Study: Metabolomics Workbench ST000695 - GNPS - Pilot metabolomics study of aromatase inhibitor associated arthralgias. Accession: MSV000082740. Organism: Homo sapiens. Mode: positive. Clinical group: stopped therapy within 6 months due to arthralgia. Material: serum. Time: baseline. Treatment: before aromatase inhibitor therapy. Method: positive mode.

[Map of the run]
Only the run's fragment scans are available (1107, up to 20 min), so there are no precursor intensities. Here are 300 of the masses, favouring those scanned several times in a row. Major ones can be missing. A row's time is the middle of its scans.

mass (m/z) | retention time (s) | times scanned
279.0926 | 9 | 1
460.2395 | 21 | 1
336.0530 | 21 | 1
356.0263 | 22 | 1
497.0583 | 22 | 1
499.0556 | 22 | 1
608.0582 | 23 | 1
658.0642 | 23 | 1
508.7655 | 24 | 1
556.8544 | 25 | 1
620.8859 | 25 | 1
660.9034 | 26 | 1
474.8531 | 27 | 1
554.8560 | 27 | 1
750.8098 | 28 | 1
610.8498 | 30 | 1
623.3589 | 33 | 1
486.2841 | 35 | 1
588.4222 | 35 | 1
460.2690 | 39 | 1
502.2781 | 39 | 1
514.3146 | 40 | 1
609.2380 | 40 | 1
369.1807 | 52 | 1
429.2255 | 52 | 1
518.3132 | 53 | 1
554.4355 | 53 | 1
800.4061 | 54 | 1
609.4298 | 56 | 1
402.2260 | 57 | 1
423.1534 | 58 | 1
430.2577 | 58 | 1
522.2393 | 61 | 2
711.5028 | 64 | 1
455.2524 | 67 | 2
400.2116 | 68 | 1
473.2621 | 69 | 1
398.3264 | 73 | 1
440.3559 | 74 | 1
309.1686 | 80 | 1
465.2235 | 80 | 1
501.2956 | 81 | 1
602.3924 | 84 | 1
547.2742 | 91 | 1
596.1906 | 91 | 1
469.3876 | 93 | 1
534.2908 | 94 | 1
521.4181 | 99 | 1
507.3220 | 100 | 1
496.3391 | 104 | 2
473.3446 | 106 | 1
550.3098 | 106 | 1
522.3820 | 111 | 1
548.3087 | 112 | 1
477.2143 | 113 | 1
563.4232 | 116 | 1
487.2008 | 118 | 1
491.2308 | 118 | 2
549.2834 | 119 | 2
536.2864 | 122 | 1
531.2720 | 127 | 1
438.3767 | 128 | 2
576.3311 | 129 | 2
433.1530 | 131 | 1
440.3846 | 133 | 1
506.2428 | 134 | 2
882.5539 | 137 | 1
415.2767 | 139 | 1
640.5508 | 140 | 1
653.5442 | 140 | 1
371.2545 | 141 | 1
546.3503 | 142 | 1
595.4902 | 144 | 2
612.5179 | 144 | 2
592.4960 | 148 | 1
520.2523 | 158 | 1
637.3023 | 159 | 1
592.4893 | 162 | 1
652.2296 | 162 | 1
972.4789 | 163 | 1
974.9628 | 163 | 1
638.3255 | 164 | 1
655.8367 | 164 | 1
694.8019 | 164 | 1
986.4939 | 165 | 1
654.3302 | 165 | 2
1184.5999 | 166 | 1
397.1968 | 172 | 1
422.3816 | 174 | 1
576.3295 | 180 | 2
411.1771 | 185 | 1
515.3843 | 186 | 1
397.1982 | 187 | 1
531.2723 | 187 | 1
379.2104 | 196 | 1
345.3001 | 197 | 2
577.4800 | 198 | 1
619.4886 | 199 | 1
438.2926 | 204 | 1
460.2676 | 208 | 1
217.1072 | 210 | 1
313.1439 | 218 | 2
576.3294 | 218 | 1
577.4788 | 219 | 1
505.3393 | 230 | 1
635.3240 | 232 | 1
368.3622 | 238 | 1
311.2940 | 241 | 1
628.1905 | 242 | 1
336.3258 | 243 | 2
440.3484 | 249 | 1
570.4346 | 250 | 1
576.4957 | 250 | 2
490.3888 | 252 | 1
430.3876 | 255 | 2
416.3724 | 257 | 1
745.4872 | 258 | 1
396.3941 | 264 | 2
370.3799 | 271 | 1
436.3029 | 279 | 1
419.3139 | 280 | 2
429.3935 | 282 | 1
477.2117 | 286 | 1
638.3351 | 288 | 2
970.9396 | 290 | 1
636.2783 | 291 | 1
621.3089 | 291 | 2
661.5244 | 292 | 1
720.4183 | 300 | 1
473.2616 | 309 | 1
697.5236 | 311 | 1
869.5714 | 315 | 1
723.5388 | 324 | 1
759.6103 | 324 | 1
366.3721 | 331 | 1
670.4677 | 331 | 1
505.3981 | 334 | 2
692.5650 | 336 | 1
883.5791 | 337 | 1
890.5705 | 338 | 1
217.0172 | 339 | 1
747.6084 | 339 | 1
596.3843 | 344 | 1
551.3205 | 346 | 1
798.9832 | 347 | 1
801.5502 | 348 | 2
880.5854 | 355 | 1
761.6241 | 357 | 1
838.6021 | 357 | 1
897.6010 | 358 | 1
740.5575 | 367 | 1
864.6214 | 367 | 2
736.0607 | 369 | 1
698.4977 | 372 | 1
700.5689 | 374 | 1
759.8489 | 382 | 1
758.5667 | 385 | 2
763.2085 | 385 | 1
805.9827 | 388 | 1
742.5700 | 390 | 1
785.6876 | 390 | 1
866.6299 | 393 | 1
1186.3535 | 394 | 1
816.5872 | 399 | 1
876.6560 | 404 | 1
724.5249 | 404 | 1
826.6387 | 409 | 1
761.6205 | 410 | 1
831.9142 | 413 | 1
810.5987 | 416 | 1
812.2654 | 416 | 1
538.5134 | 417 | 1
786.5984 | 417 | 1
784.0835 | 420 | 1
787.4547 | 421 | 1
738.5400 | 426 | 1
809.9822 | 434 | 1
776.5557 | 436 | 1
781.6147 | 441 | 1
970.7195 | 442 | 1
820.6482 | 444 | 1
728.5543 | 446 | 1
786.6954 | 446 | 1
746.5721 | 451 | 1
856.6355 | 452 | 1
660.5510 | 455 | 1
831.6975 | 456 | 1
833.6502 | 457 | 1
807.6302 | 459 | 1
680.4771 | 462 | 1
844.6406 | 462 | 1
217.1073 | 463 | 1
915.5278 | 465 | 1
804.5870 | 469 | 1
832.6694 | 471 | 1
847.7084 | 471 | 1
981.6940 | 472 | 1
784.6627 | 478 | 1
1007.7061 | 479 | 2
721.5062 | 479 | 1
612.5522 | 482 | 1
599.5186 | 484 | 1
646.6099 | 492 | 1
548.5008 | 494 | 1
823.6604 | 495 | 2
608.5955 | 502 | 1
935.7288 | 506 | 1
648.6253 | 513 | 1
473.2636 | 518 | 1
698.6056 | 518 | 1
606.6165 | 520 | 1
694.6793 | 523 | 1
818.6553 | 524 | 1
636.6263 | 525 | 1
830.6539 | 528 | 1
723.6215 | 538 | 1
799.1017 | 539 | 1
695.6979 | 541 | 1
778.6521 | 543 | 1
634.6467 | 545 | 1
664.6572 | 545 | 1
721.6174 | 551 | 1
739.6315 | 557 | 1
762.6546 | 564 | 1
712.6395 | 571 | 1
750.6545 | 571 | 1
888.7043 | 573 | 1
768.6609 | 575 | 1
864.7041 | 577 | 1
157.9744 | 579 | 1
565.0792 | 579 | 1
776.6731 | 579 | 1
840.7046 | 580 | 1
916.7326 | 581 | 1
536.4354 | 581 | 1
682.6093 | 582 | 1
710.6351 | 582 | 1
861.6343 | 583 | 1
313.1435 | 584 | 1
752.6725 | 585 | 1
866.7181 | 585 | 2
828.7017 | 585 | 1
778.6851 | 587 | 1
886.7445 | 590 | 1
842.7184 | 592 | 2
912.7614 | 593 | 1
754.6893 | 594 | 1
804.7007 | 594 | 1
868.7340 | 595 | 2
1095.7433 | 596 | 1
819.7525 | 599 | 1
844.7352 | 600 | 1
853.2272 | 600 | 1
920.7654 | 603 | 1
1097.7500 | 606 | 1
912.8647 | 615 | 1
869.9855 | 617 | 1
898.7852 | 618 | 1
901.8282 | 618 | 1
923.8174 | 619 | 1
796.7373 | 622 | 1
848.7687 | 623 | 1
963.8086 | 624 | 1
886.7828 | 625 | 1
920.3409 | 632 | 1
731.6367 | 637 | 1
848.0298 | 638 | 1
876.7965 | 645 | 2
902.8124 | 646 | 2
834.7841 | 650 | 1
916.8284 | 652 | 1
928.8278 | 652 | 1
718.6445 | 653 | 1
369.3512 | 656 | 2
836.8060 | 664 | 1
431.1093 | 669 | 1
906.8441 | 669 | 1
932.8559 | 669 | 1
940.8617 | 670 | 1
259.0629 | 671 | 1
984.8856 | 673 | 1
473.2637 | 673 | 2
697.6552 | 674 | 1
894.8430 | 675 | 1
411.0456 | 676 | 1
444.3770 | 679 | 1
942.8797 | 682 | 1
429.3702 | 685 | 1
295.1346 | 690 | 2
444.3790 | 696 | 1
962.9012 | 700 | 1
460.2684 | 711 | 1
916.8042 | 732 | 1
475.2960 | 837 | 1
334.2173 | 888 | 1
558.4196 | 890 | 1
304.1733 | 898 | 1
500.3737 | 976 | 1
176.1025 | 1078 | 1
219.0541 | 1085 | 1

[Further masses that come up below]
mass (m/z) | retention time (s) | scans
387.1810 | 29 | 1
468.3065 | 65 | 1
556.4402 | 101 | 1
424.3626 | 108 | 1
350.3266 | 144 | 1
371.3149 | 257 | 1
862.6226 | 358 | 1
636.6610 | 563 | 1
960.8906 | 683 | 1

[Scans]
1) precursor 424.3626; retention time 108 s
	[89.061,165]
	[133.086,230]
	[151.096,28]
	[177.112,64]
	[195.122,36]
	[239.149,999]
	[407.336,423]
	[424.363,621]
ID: Losses from the precursor: NH3 to 407.336. Fragments: 407.336 C22H47O6+, 239.149 C10H23O6+. Likely Laureth-5, CCCCCCCCCCCCOCCOCCOCCOCCOCCO or a close isomer (C22H46O6, [M+NH4]+). Confidence 0.78. Class: Organooxygen compounds.

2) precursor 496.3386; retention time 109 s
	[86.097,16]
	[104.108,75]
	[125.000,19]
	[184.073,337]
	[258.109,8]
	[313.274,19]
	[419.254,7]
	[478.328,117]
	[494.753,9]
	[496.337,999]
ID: LPC 16:0, C24H50NO7P, [M+H]+; lysophosphatidylcholine by its class-specific fragments. The spectrum gives chain length, not branching or attachment site.

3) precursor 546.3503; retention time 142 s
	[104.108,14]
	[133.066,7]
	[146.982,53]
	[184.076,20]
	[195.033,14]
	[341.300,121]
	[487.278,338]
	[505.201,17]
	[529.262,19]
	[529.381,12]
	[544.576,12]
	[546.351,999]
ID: Losses from the precursor: C3H9N to 487.278. Probably LPC 18:0, C26H54NO7P, as [M+Na]+. Confidence 0.73.

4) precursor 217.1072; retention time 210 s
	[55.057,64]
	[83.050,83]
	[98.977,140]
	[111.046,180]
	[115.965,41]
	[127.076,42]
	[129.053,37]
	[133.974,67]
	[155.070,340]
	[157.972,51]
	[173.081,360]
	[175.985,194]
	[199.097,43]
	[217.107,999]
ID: Losses from the precursor: H2O to 199.097. [M+H]+ of C10H16O5; best candidate, uncertain: Lactone G (AA-DEG), O=C1CCCCC(=O)OCCOCCO1. Confidence 0.68.
Ranked candidates: 0.68 Lactone G (AA-DEG), O=C1CCCCC(=O)OCCOCCO1 as [M+H]+; 0.07 bis(2-hydroxyethyl) hexanedioate, O=C(CCCCC(=O)OCCO)OCCO as [M+H-H2O]+; 0.25 not listed

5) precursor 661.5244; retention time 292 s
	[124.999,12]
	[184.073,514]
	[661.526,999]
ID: sphingomyelin; SM 31:1;O2; C36H73N2O6P; [M+H]+.

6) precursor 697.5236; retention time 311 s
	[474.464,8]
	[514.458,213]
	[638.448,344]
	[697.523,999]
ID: [M+Na]+ of SM 32:1;O2, C37H75N2O6P. Confidence 0.96.

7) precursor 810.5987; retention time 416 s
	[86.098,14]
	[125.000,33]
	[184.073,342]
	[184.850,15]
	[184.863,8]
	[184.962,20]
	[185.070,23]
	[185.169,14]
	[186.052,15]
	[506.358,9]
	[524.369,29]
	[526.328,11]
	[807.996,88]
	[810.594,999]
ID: Fragment formulas: 524.369 C26H55NO7P+, 186.052 C4H13NO5P+, 184.073 C5H15NO4P+, 125.000 C2H6O4P+. phosphatidylcholine; PC 38:4; C46H84NO8P; [M+H]+.

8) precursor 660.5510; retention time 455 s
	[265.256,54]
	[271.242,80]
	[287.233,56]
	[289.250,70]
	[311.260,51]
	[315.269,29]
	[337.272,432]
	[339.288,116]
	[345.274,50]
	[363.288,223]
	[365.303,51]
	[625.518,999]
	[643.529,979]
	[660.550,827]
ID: Assigned product ions: 643.529 C41H71O5+, 625.518 C41H69O4+, 363.288 C23H39O3+, 339.288 C21H39O3+, 337.272 C21H37O3+, 271.242 C20H31+. The fragments point to diacylglycerol: DG 18:2_20:3, C41H70O5, [M+NH4]+.

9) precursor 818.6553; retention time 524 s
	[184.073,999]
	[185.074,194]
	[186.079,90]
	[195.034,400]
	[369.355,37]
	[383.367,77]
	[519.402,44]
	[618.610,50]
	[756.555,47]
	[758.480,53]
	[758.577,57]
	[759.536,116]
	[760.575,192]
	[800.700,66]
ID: [M+H]+ of PC 38:0, C46H92NO8P (rule-based lipid annotation). Sum composition; the individual chains are not resolved.

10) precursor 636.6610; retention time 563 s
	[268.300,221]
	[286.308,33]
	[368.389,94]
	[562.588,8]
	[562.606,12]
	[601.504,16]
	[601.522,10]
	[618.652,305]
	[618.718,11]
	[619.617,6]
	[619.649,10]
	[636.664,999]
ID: Losses from the precursor: H2O to 618.652. Tentatively N-[(2S,3R)-3-hydroxyoctadecan-2-yl]tetracosanamide, CCCCCCCCCCCCCCCCCCCCCCCC(=O)NC(C)C(O)CCCCCCCCCCCCCCC or a related isomer (C42H85NO2, [M+H]+). Confidence 0.53.

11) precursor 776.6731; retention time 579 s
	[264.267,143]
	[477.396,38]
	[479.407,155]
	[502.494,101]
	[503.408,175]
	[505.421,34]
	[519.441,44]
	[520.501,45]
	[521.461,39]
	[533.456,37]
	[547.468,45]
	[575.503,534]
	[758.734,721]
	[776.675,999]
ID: Level 3: TG 45:3 | C48H86O6 | [M+NH4]+. Sum composition; the individual chains are not resolved.

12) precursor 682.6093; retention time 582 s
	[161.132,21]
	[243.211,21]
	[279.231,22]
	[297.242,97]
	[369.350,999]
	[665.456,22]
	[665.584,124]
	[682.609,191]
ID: [M+NH4]+ of CE 18:2;O, C45H76O3. Confidence 0.99.

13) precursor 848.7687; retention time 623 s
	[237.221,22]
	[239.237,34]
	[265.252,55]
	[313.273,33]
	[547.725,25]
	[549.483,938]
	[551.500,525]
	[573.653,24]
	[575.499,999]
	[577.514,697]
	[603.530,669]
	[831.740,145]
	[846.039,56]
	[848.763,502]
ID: Assigned ions: 575.499 C37H67O4+, 549.483 C35H65O4+. [M+NH4]+ of TG 50:2, C53H98O6 (rule-based lipid annotation).

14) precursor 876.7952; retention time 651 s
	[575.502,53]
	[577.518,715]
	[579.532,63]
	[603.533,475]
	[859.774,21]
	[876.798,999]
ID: Level 3: TG 52:2 | C55H102O6 | [M+NH4]+.

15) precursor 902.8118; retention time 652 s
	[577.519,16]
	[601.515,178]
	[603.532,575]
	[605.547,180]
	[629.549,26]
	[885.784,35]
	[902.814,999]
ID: Peaks explained: 885.784 C57H105O6+, 605.547 C39H73O4+, 603.532 C39H71O4+, 601.515 C39H69O4+. Level 3: TG 54:3 | C57H104O6 | [M+NH4]+. Sum composition; the individual chains are not resolved.

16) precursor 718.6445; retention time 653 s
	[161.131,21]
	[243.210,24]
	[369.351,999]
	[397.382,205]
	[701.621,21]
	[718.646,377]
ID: Fragments: 397.382 C29H49+, 369.351 C27H45+. Fragments are those of a cholesteryl ester. Mass fits CE 22:4, C49H80O2, as [M+NH4]+.

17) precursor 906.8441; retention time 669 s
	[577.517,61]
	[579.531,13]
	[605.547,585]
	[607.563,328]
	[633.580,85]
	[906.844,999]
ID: triacylglycerol; TG 54:1; C57H108O6; [M+NH4]+.

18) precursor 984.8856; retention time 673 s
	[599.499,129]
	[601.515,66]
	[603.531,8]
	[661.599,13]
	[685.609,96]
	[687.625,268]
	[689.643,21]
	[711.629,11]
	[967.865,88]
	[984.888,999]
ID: Lipid: TG 60:4 (C63H114O6, [M+NH4]+). Sum composition; the individual chains are not resolved.

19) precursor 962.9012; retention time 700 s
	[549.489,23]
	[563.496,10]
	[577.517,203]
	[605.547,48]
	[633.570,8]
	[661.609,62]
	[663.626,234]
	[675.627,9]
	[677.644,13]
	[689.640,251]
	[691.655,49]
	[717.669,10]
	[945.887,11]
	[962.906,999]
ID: triacylglycerol; TG 58:1; C61H116O6; [M+NH4]+. Only the total of carbons and double bonds is known.

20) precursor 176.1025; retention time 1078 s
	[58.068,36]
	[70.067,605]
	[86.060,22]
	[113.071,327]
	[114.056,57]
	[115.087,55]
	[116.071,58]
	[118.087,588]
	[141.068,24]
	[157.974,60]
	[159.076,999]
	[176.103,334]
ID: The precursor loses H3N (ammonia) to 159.076. Neutral formula C6H13N3O3 ([M+H]+); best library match Citrulline, SMILES NC(=O)NCCCC(N)C(=O)O. Class: Carboxylic acids and derivatives.

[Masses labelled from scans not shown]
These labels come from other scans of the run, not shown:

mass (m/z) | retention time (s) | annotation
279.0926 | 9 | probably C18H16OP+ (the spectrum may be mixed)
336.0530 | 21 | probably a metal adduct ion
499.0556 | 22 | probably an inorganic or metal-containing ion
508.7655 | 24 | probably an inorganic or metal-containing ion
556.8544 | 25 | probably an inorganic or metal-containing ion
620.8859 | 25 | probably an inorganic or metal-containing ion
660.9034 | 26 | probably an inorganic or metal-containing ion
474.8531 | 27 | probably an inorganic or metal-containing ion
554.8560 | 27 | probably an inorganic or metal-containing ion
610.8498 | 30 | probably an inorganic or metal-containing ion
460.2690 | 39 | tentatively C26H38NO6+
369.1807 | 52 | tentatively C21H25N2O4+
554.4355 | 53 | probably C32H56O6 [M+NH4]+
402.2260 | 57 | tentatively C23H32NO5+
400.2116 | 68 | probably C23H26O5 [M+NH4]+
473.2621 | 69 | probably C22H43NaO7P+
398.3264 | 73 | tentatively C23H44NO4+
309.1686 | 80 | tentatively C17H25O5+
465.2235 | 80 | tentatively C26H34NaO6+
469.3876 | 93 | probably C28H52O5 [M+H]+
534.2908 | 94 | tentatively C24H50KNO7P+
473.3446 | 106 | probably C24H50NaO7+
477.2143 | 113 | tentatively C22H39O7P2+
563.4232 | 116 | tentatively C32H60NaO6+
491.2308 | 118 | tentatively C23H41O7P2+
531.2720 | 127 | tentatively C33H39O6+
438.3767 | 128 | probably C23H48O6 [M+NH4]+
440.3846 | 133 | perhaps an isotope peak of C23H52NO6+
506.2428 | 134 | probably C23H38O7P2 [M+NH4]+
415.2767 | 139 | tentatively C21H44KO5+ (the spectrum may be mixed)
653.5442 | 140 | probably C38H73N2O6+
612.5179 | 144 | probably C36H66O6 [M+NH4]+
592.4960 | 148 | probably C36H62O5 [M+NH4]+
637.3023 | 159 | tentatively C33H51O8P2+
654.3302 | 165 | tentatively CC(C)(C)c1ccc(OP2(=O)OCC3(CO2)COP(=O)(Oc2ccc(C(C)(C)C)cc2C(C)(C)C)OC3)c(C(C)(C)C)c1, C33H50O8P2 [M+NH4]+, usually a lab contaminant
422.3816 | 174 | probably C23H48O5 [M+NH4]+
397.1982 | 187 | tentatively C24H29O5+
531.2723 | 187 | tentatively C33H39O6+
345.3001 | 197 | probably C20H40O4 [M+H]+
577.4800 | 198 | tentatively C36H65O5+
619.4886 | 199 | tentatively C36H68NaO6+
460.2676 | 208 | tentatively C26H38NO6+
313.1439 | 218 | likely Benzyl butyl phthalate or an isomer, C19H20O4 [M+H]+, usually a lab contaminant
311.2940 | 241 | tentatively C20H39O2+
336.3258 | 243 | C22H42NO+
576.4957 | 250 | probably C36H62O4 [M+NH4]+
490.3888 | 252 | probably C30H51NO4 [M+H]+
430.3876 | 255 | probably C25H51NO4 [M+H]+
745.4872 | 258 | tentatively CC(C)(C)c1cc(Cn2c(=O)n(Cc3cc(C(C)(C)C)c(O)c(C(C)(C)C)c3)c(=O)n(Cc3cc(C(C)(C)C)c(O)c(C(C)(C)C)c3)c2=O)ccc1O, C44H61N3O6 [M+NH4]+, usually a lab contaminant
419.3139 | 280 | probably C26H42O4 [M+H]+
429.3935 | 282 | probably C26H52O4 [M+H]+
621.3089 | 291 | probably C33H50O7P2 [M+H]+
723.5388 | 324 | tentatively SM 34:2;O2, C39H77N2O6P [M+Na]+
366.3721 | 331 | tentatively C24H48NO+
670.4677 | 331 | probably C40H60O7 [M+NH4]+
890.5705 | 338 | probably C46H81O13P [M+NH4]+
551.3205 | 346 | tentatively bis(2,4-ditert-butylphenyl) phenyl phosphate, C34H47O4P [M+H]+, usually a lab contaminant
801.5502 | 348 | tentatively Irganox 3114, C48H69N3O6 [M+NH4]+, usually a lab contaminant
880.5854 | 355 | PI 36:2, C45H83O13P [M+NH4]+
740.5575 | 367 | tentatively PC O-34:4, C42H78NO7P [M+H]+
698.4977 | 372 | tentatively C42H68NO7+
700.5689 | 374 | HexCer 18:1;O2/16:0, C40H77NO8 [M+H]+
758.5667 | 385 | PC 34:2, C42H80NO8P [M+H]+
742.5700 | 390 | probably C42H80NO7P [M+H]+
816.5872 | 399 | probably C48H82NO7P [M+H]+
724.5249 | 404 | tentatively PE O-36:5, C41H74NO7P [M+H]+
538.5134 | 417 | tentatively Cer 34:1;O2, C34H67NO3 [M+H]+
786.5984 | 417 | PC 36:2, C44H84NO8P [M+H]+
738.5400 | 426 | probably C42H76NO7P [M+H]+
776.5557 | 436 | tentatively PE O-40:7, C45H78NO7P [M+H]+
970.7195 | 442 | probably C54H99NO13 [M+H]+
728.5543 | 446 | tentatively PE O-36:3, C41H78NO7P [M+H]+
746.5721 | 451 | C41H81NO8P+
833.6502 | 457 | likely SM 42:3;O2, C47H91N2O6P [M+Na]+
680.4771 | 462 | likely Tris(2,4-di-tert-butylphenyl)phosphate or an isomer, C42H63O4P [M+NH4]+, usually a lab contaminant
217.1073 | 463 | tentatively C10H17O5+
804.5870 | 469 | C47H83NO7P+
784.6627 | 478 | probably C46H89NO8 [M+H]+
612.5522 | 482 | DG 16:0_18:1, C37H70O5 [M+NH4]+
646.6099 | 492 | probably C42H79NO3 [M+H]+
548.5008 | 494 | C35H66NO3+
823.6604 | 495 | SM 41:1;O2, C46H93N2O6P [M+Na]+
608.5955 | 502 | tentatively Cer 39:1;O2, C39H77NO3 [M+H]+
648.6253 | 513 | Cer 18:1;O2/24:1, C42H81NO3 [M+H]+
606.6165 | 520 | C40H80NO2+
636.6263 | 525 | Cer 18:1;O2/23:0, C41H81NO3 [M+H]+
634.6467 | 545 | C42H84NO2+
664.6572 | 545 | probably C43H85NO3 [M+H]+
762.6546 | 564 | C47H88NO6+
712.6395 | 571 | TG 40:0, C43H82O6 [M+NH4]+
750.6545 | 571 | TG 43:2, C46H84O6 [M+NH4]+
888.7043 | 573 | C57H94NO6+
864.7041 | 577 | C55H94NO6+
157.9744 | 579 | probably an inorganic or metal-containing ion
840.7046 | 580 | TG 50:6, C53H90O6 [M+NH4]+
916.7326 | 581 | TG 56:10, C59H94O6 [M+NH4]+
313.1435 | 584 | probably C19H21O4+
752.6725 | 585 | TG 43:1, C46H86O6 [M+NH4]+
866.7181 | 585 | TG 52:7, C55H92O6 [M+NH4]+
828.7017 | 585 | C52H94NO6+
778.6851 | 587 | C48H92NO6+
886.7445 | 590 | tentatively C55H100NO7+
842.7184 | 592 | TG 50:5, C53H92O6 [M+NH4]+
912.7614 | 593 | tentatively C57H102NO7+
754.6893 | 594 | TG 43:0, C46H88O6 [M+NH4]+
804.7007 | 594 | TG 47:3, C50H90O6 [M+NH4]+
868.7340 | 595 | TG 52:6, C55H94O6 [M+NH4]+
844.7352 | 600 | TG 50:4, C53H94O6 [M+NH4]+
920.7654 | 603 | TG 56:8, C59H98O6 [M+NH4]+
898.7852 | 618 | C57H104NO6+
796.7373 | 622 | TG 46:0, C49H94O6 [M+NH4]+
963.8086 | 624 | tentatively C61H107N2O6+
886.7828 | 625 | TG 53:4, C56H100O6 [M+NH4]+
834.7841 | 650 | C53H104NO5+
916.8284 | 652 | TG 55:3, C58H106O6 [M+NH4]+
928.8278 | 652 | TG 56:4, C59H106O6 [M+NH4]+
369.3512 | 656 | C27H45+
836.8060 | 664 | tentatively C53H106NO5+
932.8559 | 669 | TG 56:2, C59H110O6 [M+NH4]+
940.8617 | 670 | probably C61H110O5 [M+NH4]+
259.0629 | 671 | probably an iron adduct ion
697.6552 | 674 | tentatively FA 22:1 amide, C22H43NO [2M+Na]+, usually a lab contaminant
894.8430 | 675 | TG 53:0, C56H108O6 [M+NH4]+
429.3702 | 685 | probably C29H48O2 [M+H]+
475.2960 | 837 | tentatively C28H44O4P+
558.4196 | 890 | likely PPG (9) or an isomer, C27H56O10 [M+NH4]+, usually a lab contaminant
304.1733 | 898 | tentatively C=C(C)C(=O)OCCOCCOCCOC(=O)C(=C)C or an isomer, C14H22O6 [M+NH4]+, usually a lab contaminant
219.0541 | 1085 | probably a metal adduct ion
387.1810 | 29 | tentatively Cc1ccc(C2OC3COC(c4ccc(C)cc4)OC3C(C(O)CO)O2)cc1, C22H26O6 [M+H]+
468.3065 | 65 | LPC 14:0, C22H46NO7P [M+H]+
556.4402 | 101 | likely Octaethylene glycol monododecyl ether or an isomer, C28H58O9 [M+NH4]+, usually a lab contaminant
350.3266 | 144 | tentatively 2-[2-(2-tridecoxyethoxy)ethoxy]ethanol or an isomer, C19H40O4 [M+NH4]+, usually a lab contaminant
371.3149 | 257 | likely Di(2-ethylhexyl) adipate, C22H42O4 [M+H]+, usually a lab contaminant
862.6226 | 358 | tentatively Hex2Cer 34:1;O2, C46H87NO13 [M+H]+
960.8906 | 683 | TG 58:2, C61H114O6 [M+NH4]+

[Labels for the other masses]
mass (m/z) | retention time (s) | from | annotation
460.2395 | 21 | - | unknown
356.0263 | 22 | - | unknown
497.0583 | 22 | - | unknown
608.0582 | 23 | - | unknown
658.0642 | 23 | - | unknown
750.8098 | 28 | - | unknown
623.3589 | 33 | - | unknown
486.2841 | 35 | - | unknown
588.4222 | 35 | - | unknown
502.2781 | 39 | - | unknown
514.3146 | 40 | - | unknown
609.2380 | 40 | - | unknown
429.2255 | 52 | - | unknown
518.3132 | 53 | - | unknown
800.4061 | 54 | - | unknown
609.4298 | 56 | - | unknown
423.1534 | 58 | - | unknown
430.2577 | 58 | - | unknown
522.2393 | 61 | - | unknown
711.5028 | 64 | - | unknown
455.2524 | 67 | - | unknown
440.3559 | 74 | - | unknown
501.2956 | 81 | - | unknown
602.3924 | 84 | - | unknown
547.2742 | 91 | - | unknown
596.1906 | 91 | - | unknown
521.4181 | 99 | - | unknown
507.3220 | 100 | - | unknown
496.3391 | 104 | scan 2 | LPC 16:0, C24H50NO7P [M+H]+
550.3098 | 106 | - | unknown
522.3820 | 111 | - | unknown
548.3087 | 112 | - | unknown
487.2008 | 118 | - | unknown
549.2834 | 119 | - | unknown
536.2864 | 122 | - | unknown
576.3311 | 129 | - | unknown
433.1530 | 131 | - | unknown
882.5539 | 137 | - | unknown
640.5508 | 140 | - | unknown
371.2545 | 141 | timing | probably [M+K]+ of the molecule that gives 350.3266 (tentatively 2-[2-(2-tridecoxyethoxy)ethoxy]ethanol or an isomer), usually a lab contaminant
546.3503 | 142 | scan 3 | likely LPC 18:0, C26H54NO7P [M+Na]+
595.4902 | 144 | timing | probably [M+H]+ of the molecule that gives 612.5179 (C36H66O6)
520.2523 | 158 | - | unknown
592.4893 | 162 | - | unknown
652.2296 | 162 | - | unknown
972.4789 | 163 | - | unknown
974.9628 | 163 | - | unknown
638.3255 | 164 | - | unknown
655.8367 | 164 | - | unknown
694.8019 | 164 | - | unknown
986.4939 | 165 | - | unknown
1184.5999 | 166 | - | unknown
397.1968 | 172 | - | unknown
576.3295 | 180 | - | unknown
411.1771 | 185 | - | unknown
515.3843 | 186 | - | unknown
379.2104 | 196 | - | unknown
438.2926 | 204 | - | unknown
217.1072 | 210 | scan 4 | tentatively Lactone G (AA-DEG), C10H16O5 [M+H]+, usually a lab contaminant
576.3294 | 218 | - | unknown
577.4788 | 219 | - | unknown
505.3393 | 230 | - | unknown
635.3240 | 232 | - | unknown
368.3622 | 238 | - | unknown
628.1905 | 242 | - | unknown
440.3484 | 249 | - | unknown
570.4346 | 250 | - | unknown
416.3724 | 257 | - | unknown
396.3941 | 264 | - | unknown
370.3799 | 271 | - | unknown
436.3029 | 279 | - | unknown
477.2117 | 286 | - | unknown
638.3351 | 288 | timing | probably [M+NH4]+ of the molecule that gives 621.3089 (C33H50O7P2)
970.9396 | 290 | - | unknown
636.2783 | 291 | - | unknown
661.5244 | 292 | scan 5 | SM 31:1;O2, C36H73N2O6P [M+H]+
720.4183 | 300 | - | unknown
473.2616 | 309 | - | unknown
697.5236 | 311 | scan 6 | SM 32:1;O2, C37H75N2O6P [M+Na]+
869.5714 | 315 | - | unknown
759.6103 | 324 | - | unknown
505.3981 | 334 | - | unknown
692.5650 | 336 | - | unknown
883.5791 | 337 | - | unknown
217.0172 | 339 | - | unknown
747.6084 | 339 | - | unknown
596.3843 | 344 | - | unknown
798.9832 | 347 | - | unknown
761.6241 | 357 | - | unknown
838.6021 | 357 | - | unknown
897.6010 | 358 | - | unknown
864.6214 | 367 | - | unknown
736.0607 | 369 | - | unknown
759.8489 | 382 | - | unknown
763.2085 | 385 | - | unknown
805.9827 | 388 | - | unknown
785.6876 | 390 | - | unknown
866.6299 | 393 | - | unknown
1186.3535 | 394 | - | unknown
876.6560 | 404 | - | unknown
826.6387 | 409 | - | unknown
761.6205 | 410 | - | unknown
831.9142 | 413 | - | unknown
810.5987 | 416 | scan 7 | PC 38:4, C46H84NO8P [M+H]+
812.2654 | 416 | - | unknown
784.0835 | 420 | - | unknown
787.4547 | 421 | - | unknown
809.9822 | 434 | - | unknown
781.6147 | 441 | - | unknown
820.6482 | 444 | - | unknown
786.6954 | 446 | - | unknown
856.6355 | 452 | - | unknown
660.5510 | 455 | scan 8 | DG 18:2_20:3, C41H70O5 [M+NH4]+
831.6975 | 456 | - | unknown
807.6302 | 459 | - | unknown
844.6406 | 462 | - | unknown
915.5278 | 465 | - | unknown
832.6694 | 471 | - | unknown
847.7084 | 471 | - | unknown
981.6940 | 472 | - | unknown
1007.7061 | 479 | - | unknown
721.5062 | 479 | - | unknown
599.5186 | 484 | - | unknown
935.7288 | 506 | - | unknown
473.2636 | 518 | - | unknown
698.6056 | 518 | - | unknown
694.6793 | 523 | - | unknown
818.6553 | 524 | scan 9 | PC 38:0, C46H92NO8P [M+H]+
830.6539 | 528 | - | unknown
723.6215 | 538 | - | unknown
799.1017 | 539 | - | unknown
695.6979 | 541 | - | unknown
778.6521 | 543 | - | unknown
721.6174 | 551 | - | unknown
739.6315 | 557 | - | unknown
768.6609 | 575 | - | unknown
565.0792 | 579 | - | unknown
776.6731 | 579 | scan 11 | TG 45:3, C48H86O6 [M+NH4]+
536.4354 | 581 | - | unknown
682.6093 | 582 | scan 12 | CE 18:2;O, C45H76O3 [M+NH4]+
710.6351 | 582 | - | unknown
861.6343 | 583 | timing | probably [M+K]+ of the molecule that gives 840.7046 (TG 50:6)
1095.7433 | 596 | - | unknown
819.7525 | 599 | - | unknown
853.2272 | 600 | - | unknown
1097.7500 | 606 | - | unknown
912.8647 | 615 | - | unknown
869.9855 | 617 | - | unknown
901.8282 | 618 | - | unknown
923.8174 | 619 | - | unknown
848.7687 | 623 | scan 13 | TG 50:2, C53H98O6 [M+NH4]+
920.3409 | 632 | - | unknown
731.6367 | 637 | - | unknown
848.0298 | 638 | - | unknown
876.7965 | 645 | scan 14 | TG 52:2, C55H102O6 [M+NH4]+
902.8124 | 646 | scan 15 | TG 54:3, C57H104O6 [M+NH4]+
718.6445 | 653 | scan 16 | CE 22:4, C49H80O2 [M+NH4]+
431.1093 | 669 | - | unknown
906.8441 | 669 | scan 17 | TG 54:1, C57H108O6 [M+NH4]+
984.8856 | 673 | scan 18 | TG 60:4, C63H114O6 [M+NH4]+
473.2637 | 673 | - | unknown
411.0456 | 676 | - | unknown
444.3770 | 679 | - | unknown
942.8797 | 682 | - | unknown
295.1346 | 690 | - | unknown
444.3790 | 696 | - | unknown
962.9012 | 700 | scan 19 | TG 58:1, C61H116O6 [M+NH4]+
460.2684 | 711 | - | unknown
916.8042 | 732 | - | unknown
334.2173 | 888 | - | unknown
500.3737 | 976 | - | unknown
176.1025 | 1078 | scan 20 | putatively Citrulline, C6H13N3O3 [M+H]+
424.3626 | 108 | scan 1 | likely Laureth-5 or an isomer, C22H46O6 [M+NH4]+, usually a lab contaminant
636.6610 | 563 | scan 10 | tentatively N-[(2S,3R)-3-hydroxyoctadecan-2-yl]tetracosanamide or an isomer, C42H85NO2 [M+H]+

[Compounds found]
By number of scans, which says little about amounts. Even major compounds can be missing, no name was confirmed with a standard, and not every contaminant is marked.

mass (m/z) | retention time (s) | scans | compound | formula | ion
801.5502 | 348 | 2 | tentatively Irganox 3114, usually a lab contaminant | C48H69N3O6 | [M+NH4]+
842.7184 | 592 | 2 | TG 50:5 | C53H92O6 | [M+NH4]+
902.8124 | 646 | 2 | TG 54:3 | C57H104O6 | [M+NH4]+
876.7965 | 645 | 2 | TG 52:2 | C55H102O6 | [M+NH4]+
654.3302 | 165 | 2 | tentatively CC(C)(C)c1ccc(OP2(=O)OCC3(CO2)COP(=O)(Oc2ccc(C(C)(C)C)cc2C(C)(C)C)OC3)c(C(C)(C)C)c1, usually a lab contaminant | C33H50O8P2 | [M+NH4]+
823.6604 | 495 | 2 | SM 41:1;O2 | C46H93N2O6P | [M+Na]+
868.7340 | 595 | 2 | TG 52:6 | C55H94O6 | [M+NH4]+
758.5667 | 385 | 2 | PC 34:2 | C42H80NO8P | [M+H]+
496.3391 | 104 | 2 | LPC 16:0 | C24H50NO7P | [M+H]+
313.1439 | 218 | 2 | likely Benzyl butyl phthalate or an isomer, usually a lab contaminant | C19H20O4 | [M+H]+
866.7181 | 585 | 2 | TG 52:7 | C55H92O6 | [M+NH4]+
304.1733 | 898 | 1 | tentatively C=C(C)C(=O)OCCOCCOCCOC(=O)C(=C)C or an isomer, usually a lab contaminant | C14H22O6 | [M+NH4]+
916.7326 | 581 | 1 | TG 56:10 | C59H94O6 | [M+NH4]+
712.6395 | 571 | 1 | TG 40:0 | C43H82O6 | [M+NH4]+
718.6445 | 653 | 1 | CE 22:4 | C49H80O2 | [M+NH4]+
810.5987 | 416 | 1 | PC 38:4 | C46H84NO8P | [M+H]+
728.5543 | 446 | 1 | tentatively PE O-36:3 | C41H78NO7P | [M+H]+
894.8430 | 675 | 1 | TG 53:0 | C56H108O6 | [M+NH4]+
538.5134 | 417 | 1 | tentatively Cer 34:1;O2 | C34H67NO3 | [M+H]+
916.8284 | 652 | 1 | TG 55:3 | C58H106O6 | [M+NH4]+
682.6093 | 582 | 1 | CE 18:2;O | C45H76O3 | [M+NH4]+
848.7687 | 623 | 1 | TG 50:2 | C53H98O6 | [M+NH4]+
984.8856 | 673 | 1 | TG 60:4 | C63H114O6 | [M+NH4]+
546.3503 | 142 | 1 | likely LPC 18:0 | C26H54NO7P | [M+Na]+
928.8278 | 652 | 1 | TG 56:4 | C59H106O6 | [M+NH4]+
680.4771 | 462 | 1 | likely Tris(2,4-di-tert-butylphenyl)phosphate or an isomer, usually a lab contaminant | C42H63O4P | [M+NH4]+
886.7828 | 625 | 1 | TG 53:4 | C56H100O6 | [M+NH4]+
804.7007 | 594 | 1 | TG 47:3 | C50H90O6 | [M+NH4]+
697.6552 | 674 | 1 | tentatively FA 22:1 amide, usually a lab contaminant | C22H43NO | [2M+Na]+
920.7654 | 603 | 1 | TG 56:8 | C59H98O6 | [M+NH4]+
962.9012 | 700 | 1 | TG 58:1 | C61H116O6 | [M+NH4]+
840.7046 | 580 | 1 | TG 50:6 | C53H90O6 | [M+NH4]+
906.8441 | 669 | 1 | TG 54:1 | C57H108O6 | [M+NH4]+
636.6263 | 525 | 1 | Cer 18:1;O2/23:0 | C41H81NO3 | [M+H]+
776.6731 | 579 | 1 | TG 45:3 | C48H86O6 | [M+NH4]+
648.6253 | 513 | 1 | Cer 18:1;O2/24:1 | C42H81NO3 | [M+H]+
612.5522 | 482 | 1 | DG 16:0_18:1 | C37H70O5 | [M+NH4]+
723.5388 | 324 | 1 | tentatively SM 34:2;O2 | C39H77N2O6P | [M+Na]+
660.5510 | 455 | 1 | DG 18:2_20:3 | C41H70O5 | [M+NH4]+
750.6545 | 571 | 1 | TG 43:2 | C46H84O6 | [M+NH4]+
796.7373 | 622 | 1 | TG 46:0 | C49H94O6 | [M+NH4]+
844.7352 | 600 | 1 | TG 50:4 | C53H94O6 | [M+NH4]+
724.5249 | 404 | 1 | tentatively PE O-36:5 | C41H74NO7P | [M+H]+
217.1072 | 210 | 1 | tentatively Lactone G (AA-DEG), usually a lab contaminant | C10H16O5 | [M+H]+
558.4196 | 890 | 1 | likely PPG (9) or an isomer, usually a lab contaminant | C27H56O10 | [M+NH4]+
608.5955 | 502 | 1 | tentatively Cer 39:1;O2 | C39H77NO3 | [M+H]+
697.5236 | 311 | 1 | SM 32:1;O2 | C37H75N2O6P | [M+Na]+
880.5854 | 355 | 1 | PI 36:2 | C45H83O13P | [M+NH4]+
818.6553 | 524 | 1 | PC 38:0 | C46H92NO8P | [M+H]+
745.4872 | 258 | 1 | tentatively CC(C)(C)c1cc(Cn2c(=O)n(Cc3cc(C(C)(C)C)c(O)c(C(C)(C)C)c3)c(=O)n(Cc3cc(C(C)(C)C)c(O)c(C(C)(C)C)c3)c2=O)ccc1O, usually a lab contaminant | C44H61N3O6 | [M+NH4]+
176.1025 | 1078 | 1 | putatively Citrulline | C6H13N3O3 | [M+H]+
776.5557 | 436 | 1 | tentatively PE O-40:7 | C45H78NO7P | [M+H]+
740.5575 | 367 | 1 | tentatively PC O-34:4 | C42H78NO7P | [M+H]+
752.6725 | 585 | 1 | TG 43:1 | C46H86O6 | [M+NH4]+
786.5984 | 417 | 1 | PC 36:2 | C44H84NO8P | [M+H]+
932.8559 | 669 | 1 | TG 56:2 | C59H110O6 | [M+NH4]+
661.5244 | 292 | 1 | SM 31:1;O2 | C36H73N2O6P | [M+H]+
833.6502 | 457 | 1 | likely SM 42:3;O2 | C47H91N2O6P | [M+Na]+
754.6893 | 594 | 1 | TG 43:0 | C46H88O6 | [M+NH4]+
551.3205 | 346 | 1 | tentatively bis(2,4-ditert-butylphenyl) phenyl phosphate, usually a lab contaminant | C34H47O4P | [M+H]+
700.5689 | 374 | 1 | HexCer 18:1;O2/16:0 | C40H77NO8 | [M+H]+
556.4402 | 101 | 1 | likely Octaethylene glycol monododecyl ether or an isomer, usually a lab contaminant | C28H58O9 | [M+NH4]+
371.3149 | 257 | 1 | likely Di(2-ethylhexyl) adipate, usually a lab contaminant | C22H42O4 | [M+H]+
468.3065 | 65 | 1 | LPC 14:0 | C22H46NO7P | [M+H]+
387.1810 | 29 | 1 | tentatively Cc1ccc(C2OC3COC(c4ccc(C)cc4)OC3C(C(O)CO)O2)cc1 | C22H26O6 | [M+H]+
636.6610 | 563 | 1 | tentatively N-[(2S,3R)-3-hydroxyoctadecan-2-yl]tetracosanamide or an isomer | C42H85NO2 | [M+H]+
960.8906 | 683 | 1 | TG 58:2 | C61H114O6 | [M+NH4]+
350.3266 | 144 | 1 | tentatively 2-[2-(2-tridecoxyethoxy)ethoxy]ethanol or an isomer, usually a lab contaminant | C19H40O4 | [M+NH4]+
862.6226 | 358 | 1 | tentatively Hex2Cer 34:1;O2 | C46H87NO13 | [M+H]+
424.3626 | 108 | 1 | likely Laureth-5 or an isomer, usually a lab contaminant | C22H46O6 | [M+NH4]+